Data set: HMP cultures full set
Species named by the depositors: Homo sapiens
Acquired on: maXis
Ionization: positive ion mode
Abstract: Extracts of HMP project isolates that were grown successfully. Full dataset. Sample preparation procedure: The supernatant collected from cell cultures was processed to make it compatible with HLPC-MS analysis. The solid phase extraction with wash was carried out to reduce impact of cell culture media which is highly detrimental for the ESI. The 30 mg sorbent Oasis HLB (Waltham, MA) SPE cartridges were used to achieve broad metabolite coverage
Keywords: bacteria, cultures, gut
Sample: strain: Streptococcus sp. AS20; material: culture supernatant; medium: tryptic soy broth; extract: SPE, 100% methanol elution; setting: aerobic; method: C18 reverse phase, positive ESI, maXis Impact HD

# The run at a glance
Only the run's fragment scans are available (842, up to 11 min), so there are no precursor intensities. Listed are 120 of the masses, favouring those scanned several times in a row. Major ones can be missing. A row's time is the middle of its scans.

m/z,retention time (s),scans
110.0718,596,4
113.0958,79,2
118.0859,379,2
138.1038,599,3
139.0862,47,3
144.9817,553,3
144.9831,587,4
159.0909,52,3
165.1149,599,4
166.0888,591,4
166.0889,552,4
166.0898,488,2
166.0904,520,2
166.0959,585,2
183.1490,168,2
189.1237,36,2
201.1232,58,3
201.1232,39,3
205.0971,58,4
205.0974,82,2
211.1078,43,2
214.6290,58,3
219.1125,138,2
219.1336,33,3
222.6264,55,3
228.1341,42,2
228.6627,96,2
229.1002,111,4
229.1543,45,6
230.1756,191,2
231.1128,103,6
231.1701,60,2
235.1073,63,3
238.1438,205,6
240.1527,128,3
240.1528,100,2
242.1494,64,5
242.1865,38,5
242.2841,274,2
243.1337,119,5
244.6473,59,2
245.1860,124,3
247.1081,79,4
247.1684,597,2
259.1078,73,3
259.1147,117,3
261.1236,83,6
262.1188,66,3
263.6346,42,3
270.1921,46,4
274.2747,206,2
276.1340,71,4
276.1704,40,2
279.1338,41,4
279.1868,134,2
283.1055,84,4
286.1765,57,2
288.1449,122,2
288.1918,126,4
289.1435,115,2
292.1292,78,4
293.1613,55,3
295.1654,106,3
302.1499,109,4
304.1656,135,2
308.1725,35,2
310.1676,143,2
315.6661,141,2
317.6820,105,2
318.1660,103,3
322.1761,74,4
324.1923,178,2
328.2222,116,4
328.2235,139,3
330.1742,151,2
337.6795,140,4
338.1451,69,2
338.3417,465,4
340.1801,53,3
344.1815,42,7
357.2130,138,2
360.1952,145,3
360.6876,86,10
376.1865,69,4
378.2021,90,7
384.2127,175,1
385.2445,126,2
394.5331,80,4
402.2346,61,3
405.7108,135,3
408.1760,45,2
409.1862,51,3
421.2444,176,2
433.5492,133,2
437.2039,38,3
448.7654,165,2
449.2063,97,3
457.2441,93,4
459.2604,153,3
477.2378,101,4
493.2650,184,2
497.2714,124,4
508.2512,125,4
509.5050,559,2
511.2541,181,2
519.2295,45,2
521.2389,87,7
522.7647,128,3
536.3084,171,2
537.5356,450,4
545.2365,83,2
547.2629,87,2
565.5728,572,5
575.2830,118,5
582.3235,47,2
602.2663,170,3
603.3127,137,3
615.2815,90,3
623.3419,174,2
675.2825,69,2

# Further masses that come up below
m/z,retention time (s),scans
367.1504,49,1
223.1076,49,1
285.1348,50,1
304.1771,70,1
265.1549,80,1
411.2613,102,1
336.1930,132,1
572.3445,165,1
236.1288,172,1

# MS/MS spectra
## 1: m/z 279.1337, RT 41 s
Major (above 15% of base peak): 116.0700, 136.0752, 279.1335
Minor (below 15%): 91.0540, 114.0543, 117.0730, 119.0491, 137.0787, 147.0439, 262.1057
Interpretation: Neutral formula C14H18N2O4 ([M+H]+); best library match tyrosyl-proline, SMILES NC(Cc1ccc(O)cc1)C(=O)N1CCCC1C(=O)O. Belongs to Organic acids and derivatives / Carboxylic acids and derivatives.
Peak formulas, by exact mass:
  m/z 91.0540 C7H7+ benzyl/tropylium
  m/z 114.0543 C5H8NO2+ from *N1CCCC1C(=O)O
  m/z 116.0700 C5H10NO2+ from *N1CCCC1C(=O)O
  m/z 119.0491 C8H7O+ loss of C6H12N2O3
  m/z 136.0752 C8H10NO+ tyrosine immonium
  m/z 147.0439 C9H7O2+ loss of C5H12N2O2
  m/z 262.1057 C14H16NO4+ loss of NH3
  m/z 279.1335 C14H19N2O4+ (precursor)

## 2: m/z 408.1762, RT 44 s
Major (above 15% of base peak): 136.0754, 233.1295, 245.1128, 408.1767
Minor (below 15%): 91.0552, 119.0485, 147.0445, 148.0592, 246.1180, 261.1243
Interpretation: Likely Tyr-Pro-Glu, NC(Cc1ccc(O)cc1)C(=O)N1CCCC1C(=O)NC(CCC(=O)O)C(=O)O or a close isomer (C19H25N3O7, [M+H]+). Likely class: Polypeptides.
Peak formulas, by exact mass:
  m/z 119.0485 C8H7O+
  m/z 136.0754 C8H10NO+
  m/z 245.1128 C10H17N2O5+ loss of C9H9NO2
  m/z 261.1243 C14H17N2O3+ loss of C5H9NO4
  m/z 408.1767 C19H26N3O7+ (precursor)

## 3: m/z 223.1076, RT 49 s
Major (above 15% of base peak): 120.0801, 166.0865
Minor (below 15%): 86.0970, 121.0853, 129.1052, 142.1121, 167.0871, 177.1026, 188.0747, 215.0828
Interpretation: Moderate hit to Glycyl-L-phenylalanine, NCC(=O)NC(Cc1ccccc1)C(=O)O; C11H14N2O3 as [M+H]+. The formula is firmer than the structure.
Peak formulas, by exact mass:
  m/z 120.0801 C8H10N+ loss of C3H5NO3
  m/z 166.0865 C9H12NO2+ loss of C2H3NO
  m/z 177.1026 C10H13N2O+ loss of CH2O2

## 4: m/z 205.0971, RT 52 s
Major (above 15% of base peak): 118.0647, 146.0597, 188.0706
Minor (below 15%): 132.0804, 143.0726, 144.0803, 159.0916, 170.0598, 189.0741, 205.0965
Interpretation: Level 2: Tryptophan | C11H12N2O2 | [M+H]+ | NC(Cc1c[nH]c2ccccc12)C(=O)O The isomer O=C(O)CNCc1c[nH]c2ccccc12 fits about as well.
Peak formulas, by exact mass:
  m/z 118.0647 C8H8N+ loss of C3H5NO2
  m/z 132.0804 C9H10N+ loss of C2H3NO2
  m/z 144.0803 C10H10N+ loss of CH3NO2
  m/z 146.0597 C9H8NO+ loss of C2H5NO
  m/z 159.0916 C10H11N2+ loss of CH2O2
  m/z 170.0598 C11H8NO+ loss of H2O + NH3
  m/z 188.0706 C11H10NO2+ loss of NH3
  m/z 205.0965 C11H13N2O2+ (precursor)

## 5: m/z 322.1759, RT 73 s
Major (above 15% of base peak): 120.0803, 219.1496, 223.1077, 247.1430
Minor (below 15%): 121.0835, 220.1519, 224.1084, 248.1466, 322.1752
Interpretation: Likely Val-Phe-Gly, CC(C)C(N)C(=O)NC(Cc1ccccc1)C(=O)NCC(=O)O or a close isomer (C16H23N3O4, [M+H]+). Likely class: Polypeptides.
Peak formulas, by exact mass:
  m/z 120.0803 C8H10N+
  m/z 219.1496 C13H19N2O+ loss of C3H5NO3
  m/z 223.1077 C11H15N2O3+ loss of C5H9NO
  m/z 247.1430 C14H19N2O2+ loss of C2H5NO2
  m/z 322.1752 C16H24N3O4+ (precursor)

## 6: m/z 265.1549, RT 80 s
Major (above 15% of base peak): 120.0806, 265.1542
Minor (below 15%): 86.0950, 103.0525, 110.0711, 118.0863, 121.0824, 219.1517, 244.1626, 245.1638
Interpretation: Likely Phenylalanylvaline, CC(C)C(NC(=O)C(N)Cc1ccccc1)C(=O)O or a close isomer (C14H20N2O3, [M+H]+). Likely class: Carboxylic acids and derivatives.
Peak formulas, by exact mass:
  m/z 86.0950 C5H12N+ loss of C9H9NO3
  m/z 120.0806 C8H10N+ loss of C6H11NO3
  m/z 265.1542 C14H21N2O3+ (precursor)

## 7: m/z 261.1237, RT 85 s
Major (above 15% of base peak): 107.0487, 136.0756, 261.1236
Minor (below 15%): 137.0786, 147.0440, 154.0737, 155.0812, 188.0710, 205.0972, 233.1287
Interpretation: Formula C14H16N2O3, ion [M+H]+. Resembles cyclo(tyrosyl-prolyl) (O=C1C(Cc2ccc(O)cc2)N=C(O)C2CCCN12) but not peak for peak; possibly an isomer.
Peak formulas, by exact mass:
  m/z 107.0487 C7H7O+ loss of C7H10N2O2
  m/z 136.0756 C8H10NO+ loss of C6H7NO2
  m/z 147.0440 C9H7O2+ loss of C5H10N2O
  m/z 154.0737 C7H10N2O2+•
  m/z 155.0812 C7H11N2O2+ loss of C7H6O
  m/z 233.1287 C13H17N2O2+ loss of CO
  m/z 261.1236 C14H17N2O3+ (precursor)

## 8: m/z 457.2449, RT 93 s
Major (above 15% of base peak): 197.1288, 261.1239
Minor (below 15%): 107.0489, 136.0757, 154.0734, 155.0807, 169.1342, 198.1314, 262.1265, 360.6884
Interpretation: Tentatively Mabetailiamide, CC(C)C1NC(=O)C2CCCN2C(=O)C(Cc2ccc(O)cc2)NC(=O)C2CCCN2C1=O or a related isomer (C24H32N4O5, [M+H]+). Likely class: Carboxylic acids and derivatives.
Peak formulas, by exact mass:
  m/z 107.0489 C7H7O+
  m/z 136.0757 C8H10NO+
  m/z 155.0807 C7H11N2O2+
  m/z 197.1288 C10H17N2O2+
  m/z 261.1239 C14H17N2O3+ loss of C10H16N2O2

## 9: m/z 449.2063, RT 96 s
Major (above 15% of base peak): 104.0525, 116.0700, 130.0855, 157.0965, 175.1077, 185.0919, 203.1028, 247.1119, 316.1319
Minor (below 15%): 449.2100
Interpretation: Likely CSCCC(NC(=O)C(NC(=O)C(N)C(C)O)C(C)O)C(=O)N1CCCC1C(=O)O or a close isomer (C18H32N4O7S, [M+H]+). Likely class: Carboxylic acids and derivatives.
Peak formulas, by exact mass:
  m/z 104.0525 C4H10NS+
  m/z 116.0700 C5H10NO2+
  m/z 130.0855 C6H12NO2+
  m/z 157.0965 C7H13N2O2+
  m/z 175.1077 C7H15N2O3+
  m/z 185.0919 C8H13N2O3+
  m/z 203.1028 C8H15N2O4+
  m/z 247.1119 C10H19N2O3S+
  m/z 316.1319 C13H22N3O4S+ loss of C5H11NO3
  m/z 449.2100 C18H33N4O7S+ (precursor)

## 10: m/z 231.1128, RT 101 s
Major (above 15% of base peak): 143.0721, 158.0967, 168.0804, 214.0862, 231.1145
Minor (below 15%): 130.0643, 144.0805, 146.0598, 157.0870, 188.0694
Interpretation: [M+H]+ of Tetrahydroharman-3-carboxylic acid (C13H14N2O2); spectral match. c12c([nH]c3ccccc13)C(C)NC(C(=O)O)C2. Compound class: Harmala alkaloids.
Peak formulas, by exact mass:
  m/z 130.0643 C9H8N+ indolylmethyl (quinolinium)
  m/z 143.0721 C10H9N+•
  m/z 144.0805 C10H10N+ loss of C3H5NO2
  m/z 146.0598 C9H8NO+ loss of C4H7NO
  m/z 157.0870 C11H11N+•
  m/z 158.0967 C11H12N+ loss of C2H3NO2
  m/z 168.0804 C12H10N+ loss of CH5NO2
  m/z 188.0694 C11H10NO2+ loss of C2H5N
  m/z 214.0862 C13H12NO2+ loss of NH3
  m/z 231.1145 C13H15N2O2+ (precursor)

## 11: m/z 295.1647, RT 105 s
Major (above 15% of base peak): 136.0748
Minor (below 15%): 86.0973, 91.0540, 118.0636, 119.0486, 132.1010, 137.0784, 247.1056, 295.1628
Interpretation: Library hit: H-Tyr-Leu-OH; C15H22N2O4; [M+H]+; CC(C)CC(NC(=O)C(N)Cc1ccc(O)cc1)C(=O)O. Could also be H-Tyr-Ile-OH (CCC(C)C(NC(=O)C(N)Cc1ccc(O)cc1)C(=O)O).
Peak formulas, by exact mass:
  m/z 86.0973 C5H12N+
  m/z 91.0540 C7H7+
  m/z 119.0486 C8H7O+ loss of C7H16N2O3
  m/z 132.1010 C6H14NO2+ loss of C9H9NO2
  m/z 136.0748 C8H10NO+ loss of C7H13NO3
  m/z 295.1628 C15H23N2O4+ (precursor)

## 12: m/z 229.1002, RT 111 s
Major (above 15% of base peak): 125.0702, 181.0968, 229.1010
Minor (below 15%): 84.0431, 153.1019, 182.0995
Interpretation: Tentatively cyclo(methionylpropyl), CSCCC1NC(=O)C2CCCN2C1=O or a related isomer (C10H16N2O2S, [M+H]+).
Peak formulas, by exact mass:
  m/z 125.0702 C6H9N2O+ loss of C4H8OS
  m/z 153.1019 C8H13N2O+ loss of C2H4OS
  m/z 181.0968 C9H13N2O2+ loss of CH4S
  m/z 229.1010 C10H17N2O2S+ (precursor)

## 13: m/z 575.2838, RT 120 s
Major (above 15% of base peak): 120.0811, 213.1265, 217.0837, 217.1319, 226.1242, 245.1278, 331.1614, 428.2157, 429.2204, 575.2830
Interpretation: Likely NC(=O)CCC(NC(=O)C1CCCN1C(=O)C1CCCN1C(=O)C(N)Cc1ccccc1)C(=O)NC(CO)C(=O)O or a close isomer (C27H38N6O8, [M+H]+). Likely class: Polypeptides.
Peak formulas, by exact mass:
  m/z 120.0811 C8H10N+
  m/z 213.1265 C15H17O+
  m/z 217.1319 C13H17N2O+
  m/z 245.1278 C14H17N2O2+
  m/z 331.1614 C13H23N4O6+
  m/z 575.2830 C27H39N6O8+ (precursor)

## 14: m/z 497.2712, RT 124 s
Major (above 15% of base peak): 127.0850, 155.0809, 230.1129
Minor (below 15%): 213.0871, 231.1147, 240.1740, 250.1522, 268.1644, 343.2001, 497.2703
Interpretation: Tentatively CCC(C)C(NC(=O)C1CCCN1C(=O)CN)C(=O)N1CCCC1C(=O)NC(CC(N)=O)C(=O)O or a related isomer (C22H36N6O7, [M+H]+). Likely class: Polypeptides.
Peak formulas, by exact mass:
  m/z 155.0809 C7H11N2O2+
  m/z 230.1129 C9H16N3O4+
  m/z 240.1740 C17H22N+
  m/z 268.1644 C13H22N3O3+
  m/z 497.2703 C22H37N6O7+ (precursor)

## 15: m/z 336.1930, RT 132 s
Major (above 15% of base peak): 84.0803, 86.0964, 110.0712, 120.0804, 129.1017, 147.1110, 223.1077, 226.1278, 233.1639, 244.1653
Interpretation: Tentatively Leu-Phe-Gly, CC(C)CC(N)C(=O)NC(Cc1ccccc1)C(=O)NCC(=O)O or a related isomer (C17H25N3O4, [M+H]+). A better scan would help confirm this.
Ranked candidates for C17H25N3O4 [M+H]+:
  Leu-Phe-Gly, CC(C)CC(N)C(=O)NC(Cc1ccccc1)C(=O)NCC(=O)O 0.31
  Ile-Phe-Gly, CCC(C)C(N)C(=O)NC(Cc1ccccc1)C(=O)NCC(=O)O 0.05
  something else 0.64
Peak formulas, by exact mass:
  m/z 84.0803 C5H10N+
  m/z 86.0964 C5H12N+
  m/z 110.0712 C5H8N3+
  m/z 120.0804 C8H10N+
  m/z 129.1017 C6H13N2O+
  m/z 223.1077 C11H15N2O3+ loss of C6H11NO
  m/z 233.1639 C14H21N2O+ loss of C3H5NO3
  m/z 244.1653 C11H22N3O3+ loss of C6H4O

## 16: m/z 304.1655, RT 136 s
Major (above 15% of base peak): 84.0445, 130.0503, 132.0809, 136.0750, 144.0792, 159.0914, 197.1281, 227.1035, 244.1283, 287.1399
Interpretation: Tentatively Val-trp, CC(C)C(N)C(=O)NC(Cc1c[nH]c2ccccc12)C(=O)O or a related isomer (C16H21N3O3, [M+H]+). Likely class: Carboxylic acids and derivatives.
Ranked candidates for C16H21N3O3 [M+H]+:
  Val-trp, CC(C)C(N)C(=O)NC(Cc1c[nH]c2ccccc12)C(=O)O 0.20
  tryptophylvaline, CC(C)C(NC(=O)C(N)Cc1c[nH]c2ccccc12)C(=O)O 0.17
  something else 0.63
Peak formulas, by exact mass:
  m/z 84.0445 C4H6NO+
  m/z 130.0503 C5H8NO3+ loss of C11H14N2
  m/z 132.0809 C9H10N+ loss of C7H12N2O3
  m/z 136.0750 C8H10NO+ loss of C8H12N2O2
  m/z 144.0792 C10H10N+ loss of C6H12N2O3
  m/z 159.0914 C10H11N2+ loss of C6H11NO3
  m/z 197.1281 C10H17N2O2+ loss of C6H5NO
  m/z 227.1035 C13H13N3O+•
  m/z 287.1399 C16H19N2O3+ loss of NH3

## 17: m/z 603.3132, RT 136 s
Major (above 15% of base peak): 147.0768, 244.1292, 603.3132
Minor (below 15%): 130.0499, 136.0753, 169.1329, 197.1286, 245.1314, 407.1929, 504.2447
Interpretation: Likely CC(C)C(N)C(=O)N1CCCC1C(=O)NC(Cc1ccc(O)cc1)C(=O)N1CCCC1C(=O)NC(CCC(N)=O)C(=O)O or a close isomer (C29H42N6O8, [M+H]+). Likely class: Polypeptides.
Peak formulas, by exact mass:
  m/z 130.0499 C5H8NO3+
  m/z 136.0753 C8H10NO+
  m/z 147.0768 C5H11N2O3+
  m/z 169.1329 C9H17N2O+
  m/z 197.1286 C10H17N2O2+
  m/z 244.1292 C10H18N3O4+
  m/z 504.2447 C24H34N5O7+ loss of C5H9NO
  m/z 603.3132 C29H43N6O8+ (precursor)

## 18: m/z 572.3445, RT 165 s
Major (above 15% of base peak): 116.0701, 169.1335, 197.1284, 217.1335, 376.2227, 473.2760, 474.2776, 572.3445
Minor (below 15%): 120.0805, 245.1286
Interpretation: Tentatively CC(C)CC(NC(=O)C(Cc1ccccc1)NC(=O)C1CCCN1C(=O)C1CCCN1C(=O)C(N)C(C)C)C(=O)O or a related isomer (C30H45N5O6, [M+H]+). Likely class: Polypeptides.
Peak formulas, by exact mass:
  m/z 116.0701 C5H10NO2+
  m/z 120.0805 C8H10N+
  m/z 169.1335 C9H17N2O+
  m/z 197.1284 C10H17N2O2+
  m/z 217.1335 C13H17N2O+
  m/z 245.1286 C14H17N2O2+
  m/z 376.2227 C20H30N3O4+ loss of C10H16N2O2
  m/z 473.2760 C25H37N4O5+ loss of C5H9NO
  m/z 572.3445 C30H46N5O6+ (precursor)

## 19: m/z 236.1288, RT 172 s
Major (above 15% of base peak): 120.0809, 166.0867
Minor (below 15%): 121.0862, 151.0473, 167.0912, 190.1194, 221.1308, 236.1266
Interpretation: Level 2: Phe-C4:0 | C13H17NO3 | [M+H]+ | CCCC(=O)NC(Cc1ccccc1)C(=O)O.
Peak formulas, by exact mass:
  m/z 120.0809 C8H10N+ phenylalanine immonium
  m/z 166.0867 C9H12NO2+ from *NC(Cc1ccccc1)C(=O)O
  m/z 236.1266 C13H18NO3+ (precursor)

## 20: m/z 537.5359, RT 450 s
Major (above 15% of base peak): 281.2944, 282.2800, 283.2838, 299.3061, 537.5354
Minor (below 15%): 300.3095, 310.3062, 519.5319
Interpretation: Tentatively N-[2-(hexadecanoylamino)ethyl]hexadecanamide, CCCCCCCCCCCCCCCC(=O)NCCNC(=O)CCCCCCCCCCCCCCC or a related isomer (C34H68N2O2, [M+H]+). Likely class: Fatty Acyls.
Peak formulas, by exact mass:
  m/z 281.2944 C18H37N2+
  m/z 282.2800 C18H36NO+
  m/z 299.3061 C18H39N2O+
  m/z 537.5354 C34H69N2O2+ (precursor)

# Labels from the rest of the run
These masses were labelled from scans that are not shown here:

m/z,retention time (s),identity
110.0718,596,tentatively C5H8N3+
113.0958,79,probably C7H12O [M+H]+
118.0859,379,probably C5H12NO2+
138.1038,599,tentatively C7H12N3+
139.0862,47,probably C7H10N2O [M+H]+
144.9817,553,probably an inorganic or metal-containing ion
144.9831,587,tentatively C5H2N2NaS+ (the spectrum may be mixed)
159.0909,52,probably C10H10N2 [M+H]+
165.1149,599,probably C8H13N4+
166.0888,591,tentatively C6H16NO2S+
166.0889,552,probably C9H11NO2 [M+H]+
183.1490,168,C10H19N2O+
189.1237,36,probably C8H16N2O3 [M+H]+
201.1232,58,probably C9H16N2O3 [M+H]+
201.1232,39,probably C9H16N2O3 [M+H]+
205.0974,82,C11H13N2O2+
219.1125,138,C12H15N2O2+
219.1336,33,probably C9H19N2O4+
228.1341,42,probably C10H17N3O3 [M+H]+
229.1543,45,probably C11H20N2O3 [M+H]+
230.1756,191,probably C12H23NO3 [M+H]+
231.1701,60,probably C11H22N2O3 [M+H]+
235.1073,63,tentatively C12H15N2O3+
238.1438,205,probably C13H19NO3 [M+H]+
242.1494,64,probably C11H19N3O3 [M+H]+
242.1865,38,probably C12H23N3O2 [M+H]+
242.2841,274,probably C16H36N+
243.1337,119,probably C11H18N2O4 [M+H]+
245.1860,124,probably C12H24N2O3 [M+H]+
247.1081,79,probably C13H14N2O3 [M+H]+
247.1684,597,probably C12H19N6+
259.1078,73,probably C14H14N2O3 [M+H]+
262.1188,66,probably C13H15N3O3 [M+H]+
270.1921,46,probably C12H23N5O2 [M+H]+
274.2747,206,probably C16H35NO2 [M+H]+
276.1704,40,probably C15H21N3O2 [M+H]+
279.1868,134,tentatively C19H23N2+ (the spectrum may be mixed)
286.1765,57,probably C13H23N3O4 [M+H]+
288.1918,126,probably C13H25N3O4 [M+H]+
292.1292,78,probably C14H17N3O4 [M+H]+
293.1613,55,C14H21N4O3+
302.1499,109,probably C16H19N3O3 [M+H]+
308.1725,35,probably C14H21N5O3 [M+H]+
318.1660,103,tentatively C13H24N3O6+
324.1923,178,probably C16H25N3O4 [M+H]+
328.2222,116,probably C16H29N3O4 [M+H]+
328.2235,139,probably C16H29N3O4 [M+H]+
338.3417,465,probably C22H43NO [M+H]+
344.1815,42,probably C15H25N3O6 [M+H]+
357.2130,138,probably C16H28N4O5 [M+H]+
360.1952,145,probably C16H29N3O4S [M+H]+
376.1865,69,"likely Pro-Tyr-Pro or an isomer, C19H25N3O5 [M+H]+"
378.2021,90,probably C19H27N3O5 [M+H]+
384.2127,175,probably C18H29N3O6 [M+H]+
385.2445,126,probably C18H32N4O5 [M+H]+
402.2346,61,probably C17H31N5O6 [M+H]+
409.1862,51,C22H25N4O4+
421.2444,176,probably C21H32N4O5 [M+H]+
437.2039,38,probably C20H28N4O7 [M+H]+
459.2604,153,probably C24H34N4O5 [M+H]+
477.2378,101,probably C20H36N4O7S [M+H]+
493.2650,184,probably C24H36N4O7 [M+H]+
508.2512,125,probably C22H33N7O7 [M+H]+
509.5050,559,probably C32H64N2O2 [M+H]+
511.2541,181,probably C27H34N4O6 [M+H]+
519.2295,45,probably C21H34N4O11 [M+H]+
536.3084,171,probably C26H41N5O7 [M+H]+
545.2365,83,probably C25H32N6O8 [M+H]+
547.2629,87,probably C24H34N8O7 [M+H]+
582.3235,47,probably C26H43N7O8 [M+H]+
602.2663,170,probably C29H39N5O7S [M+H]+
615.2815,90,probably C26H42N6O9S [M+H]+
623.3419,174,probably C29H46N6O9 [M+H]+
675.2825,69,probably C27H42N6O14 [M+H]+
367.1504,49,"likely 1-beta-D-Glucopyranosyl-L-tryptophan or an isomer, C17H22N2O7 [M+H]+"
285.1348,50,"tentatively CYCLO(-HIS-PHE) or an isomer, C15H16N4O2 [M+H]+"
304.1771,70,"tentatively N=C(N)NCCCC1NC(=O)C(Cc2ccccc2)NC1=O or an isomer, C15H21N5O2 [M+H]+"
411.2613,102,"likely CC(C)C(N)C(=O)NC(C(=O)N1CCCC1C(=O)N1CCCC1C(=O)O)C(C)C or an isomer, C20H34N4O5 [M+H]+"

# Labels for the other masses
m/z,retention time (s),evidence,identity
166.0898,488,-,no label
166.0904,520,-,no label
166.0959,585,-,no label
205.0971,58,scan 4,"putatively Tryptophan or an isomer, C11H12N2O2 [M+H]+"
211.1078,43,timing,probably [M+H-NH3]+ of the molecule that gives 228.1341 (C10H17N3O3)
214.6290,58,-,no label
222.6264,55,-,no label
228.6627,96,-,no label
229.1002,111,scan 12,"tentatively cyclo(methionylpropyl) or an isomer, C10H16N2O2S [M+H]+"
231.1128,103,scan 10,"putatively Tetrahydroharman-3-carboxylic acid, C13H14N2O2 [M+H]+"
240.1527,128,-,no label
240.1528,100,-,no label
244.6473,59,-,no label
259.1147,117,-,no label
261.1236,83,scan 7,"tentatively cyclo(tyrosyl-prolyl) or an isomer, C14H16N2O3 [M+H]+"
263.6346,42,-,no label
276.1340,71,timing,probably [M+NH4]+ of the molecule that gives 259.1078 (C14H14N2O3)
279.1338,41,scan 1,"putatively tyrosyl-proline, C14H18N2O4 [M+H]+"
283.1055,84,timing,probably [M+Na]+ of the molecule that gives 261.1236 (tentatively cyclo(tyrosyl-prolyl) or an isomer)
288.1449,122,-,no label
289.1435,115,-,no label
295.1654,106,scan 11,"putatively H-Tyr-Leu-OH or an isomer, C15H22N2O4 [M+H]+"
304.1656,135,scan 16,"tentatively Val-trp or an isomer, C16H21N3O3 [M+H]+"
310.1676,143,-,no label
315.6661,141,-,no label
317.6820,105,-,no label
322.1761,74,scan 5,"likely Val-Phe-Gly or an isomer, C16H23N3O4 [M+H]+"
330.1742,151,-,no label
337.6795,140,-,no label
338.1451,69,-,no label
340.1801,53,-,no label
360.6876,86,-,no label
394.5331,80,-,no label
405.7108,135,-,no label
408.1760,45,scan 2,"likely Tyr-Pro-Glu or an isomer, C19H25N3O7 [M+H]+"
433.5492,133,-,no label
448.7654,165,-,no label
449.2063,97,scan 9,"likely CSCCC(NC(=O)C(NC(=O)C(N)C(C)O)C(C)O)C(=O)N1CCCC1C(=O)O or an isomer, C18H32N4O7S [M+H]+"
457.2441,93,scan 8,"tentatively Mabetailiamide or an isomer, C24H32N4O5 [M+H]+"
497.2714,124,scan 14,"tentatively CCC(C)C(NC(=O)C1CCCN1C(=O)CN)C(=O)N1CCCC1C(=O)NC(CC(N)=O)C(=O)O or an isomer, C22H36N6O7 [M+H]+"
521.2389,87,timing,probably [2M+H]+ of the molecule that gives 261.1236 (tentatively cyclo(tyrosyl-prolyl) or an isomer)
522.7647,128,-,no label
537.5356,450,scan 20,"tentatively N-[2-(hexadecanoylamino)ethyl]hexadecanamide or an isomer, C34H68N2O2 [M+H]+, usually a lab contaminant"
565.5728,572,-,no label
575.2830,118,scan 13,"likely NC(=O)CCC(NC(=O)C1CCCN1C(=O)C1CCCN1C(=O)C(N)Cc1ccccc1)C(=O)NC(CO)C(=O)O or an isomer, C27H38N6O8 [M+H]+"
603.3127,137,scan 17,"likely CC(C)C(N)C(=O)N1CCCC1C(=O)NC(Cc1ccc(O)cc1)C(=O)N1CCCC1C(=O)NC(CCC(N)=O)C(=O)O or an isomer, C29H42N6O8 [M+H]+"
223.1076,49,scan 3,"tentatively Glycyl-L-phenylalanine or an isomer, C11H14N2O3 [M+H]+"
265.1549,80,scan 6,"likely Phenylalanylvaline or an isomer, C14H20N2O3 [M+H]+"
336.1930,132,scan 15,"tentatively Leu-Phe-Gly or an isomer, C17H25N3O4 [M+H]+"
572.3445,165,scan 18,"tentatively CC(C)CC(NC(=O)C(Cc1ccccc1)NC(=O)C1CCCN1C(=O)C1CCCN1C(=O)C(N)C(C)C)C(=O)O or an isomer, C30H45N5O6 [M+H]+"
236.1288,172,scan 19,"putatively Phe-C4:0, C13H17NO3 [M+H]+"

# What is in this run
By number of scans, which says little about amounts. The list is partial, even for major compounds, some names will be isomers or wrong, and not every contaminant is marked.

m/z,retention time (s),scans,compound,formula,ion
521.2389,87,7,tentatively cyclo(tyrosyl-prolyl) or an isomer,C14H16N2O3,probably [2M+H]+
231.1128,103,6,putatively Tetrahydroharman-3-carboxylic acid,C13H14N2O2,[M+H]+
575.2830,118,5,likely NC(=O)CCC(NC(=O)C1CCCN1C(=O)C1CCCN1C(=O)C(N)Cc1ccccc1)C(=O)NC(CO)C(=O)O or an isomer,C27H38N6O8,[M+H]+
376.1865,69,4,likely Pro-Tyr-Pro or an isomer,C19H25N3O5,[M+H]+
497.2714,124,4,tentatively CCC(C)C(NC(=O)C1CCCN1C(=O)CN)C(=O)N1CCCC1C(=O)NC(CC(N)=O)C(=O)O or an isomer,C22H36N6O7,[M+H]+
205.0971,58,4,putatively Tryptophan or an isomer,C11H12N2O2,[M+H]+
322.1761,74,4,likely Val-Phe-Gly or an isomer,C16H23N3O4,[M+H]+
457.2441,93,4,tentatively Mabetailiamide or an isomer,C24H32N4O5,[M+H]+
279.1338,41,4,putatively tyrosyl-proline,C14H18N2O4,[M+H]+
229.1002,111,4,tentatively cyclo(methionylpropyl) or an isomer,C10H16N2O2S,[M+H]+
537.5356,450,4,"tentatively N-[2-(hexadecanoylamino)ethyl]hexadecanamide or an isomer, usually a lab contaminant",C34H68N2O2,[M+H]+
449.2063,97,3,likely CSCCC(NC(=O)C(NC(=O)C(N)C(C)O)C(C)O)C(=O)N1CCCC1C(=O)O or an isomer,C18H32N4O7S,[M+H]+
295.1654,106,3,putatively H-Tyr-Leu-OH or an isomer,C15H22N2O4,[M+H]+
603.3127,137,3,likely CC(C)C(N)C(=O)N1CCCC1C(=O)NC(Cc1ccc(O)cc1)C(=O)N1CCCC1C(=O)NC(CCC(N)=O)C(=O)O or an isomer,C29H42N6O8,[M+H]+
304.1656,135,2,tentatively Val-trp or an isomer,C16H21N3O3,[M+H]+
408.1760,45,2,likely Tyr-Pro-Glu or an isomer,C19H25N3O7,[M+H]+
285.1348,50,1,tentatively CYCLO(-HIS-PHE) or an isomer,C15H16N4O2,[M+H]+
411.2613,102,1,likely CC(C)C(N)C(=O)NC(C(=O)N1CCCC1C(=O)N1CCCC1C(=O)O)C(C)C or an isomer,C20H34N4O5,[M+H]+
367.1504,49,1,likely 1-beta-D-Glucopyranosyl-L-tryptophan or an isomer,C17H22N2O7,[M+H]+
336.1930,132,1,tentatively Leu-Phe-Gly or an isomer,C17H25N3O4,[M+H]+
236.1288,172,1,putatively Phe-C4:0,C13H17NO3,[M+H]+
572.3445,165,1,tentatively CC(C)CC(NC(=O)C(Cc1ccccc1)NC(=O)C1CCCN1C(=O)C1CCCN1C(=O)C(N)C(C)C)C(=O)O or an isomer,C30H45N5O6,[M+H]+
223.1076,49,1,tentatively Glycyl-L-phenylalanine or an isomer,C11H14N2O3,[M+H]+
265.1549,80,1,likely Phenylalanylvaline or an isomer,C14H20N2O3,[M+H]+
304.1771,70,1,tentatively N=C(N)NCCCC1NC(=O)C(Cc2ccccc2)NC1=O or an isomer,C15H21N5O2,[M+H]+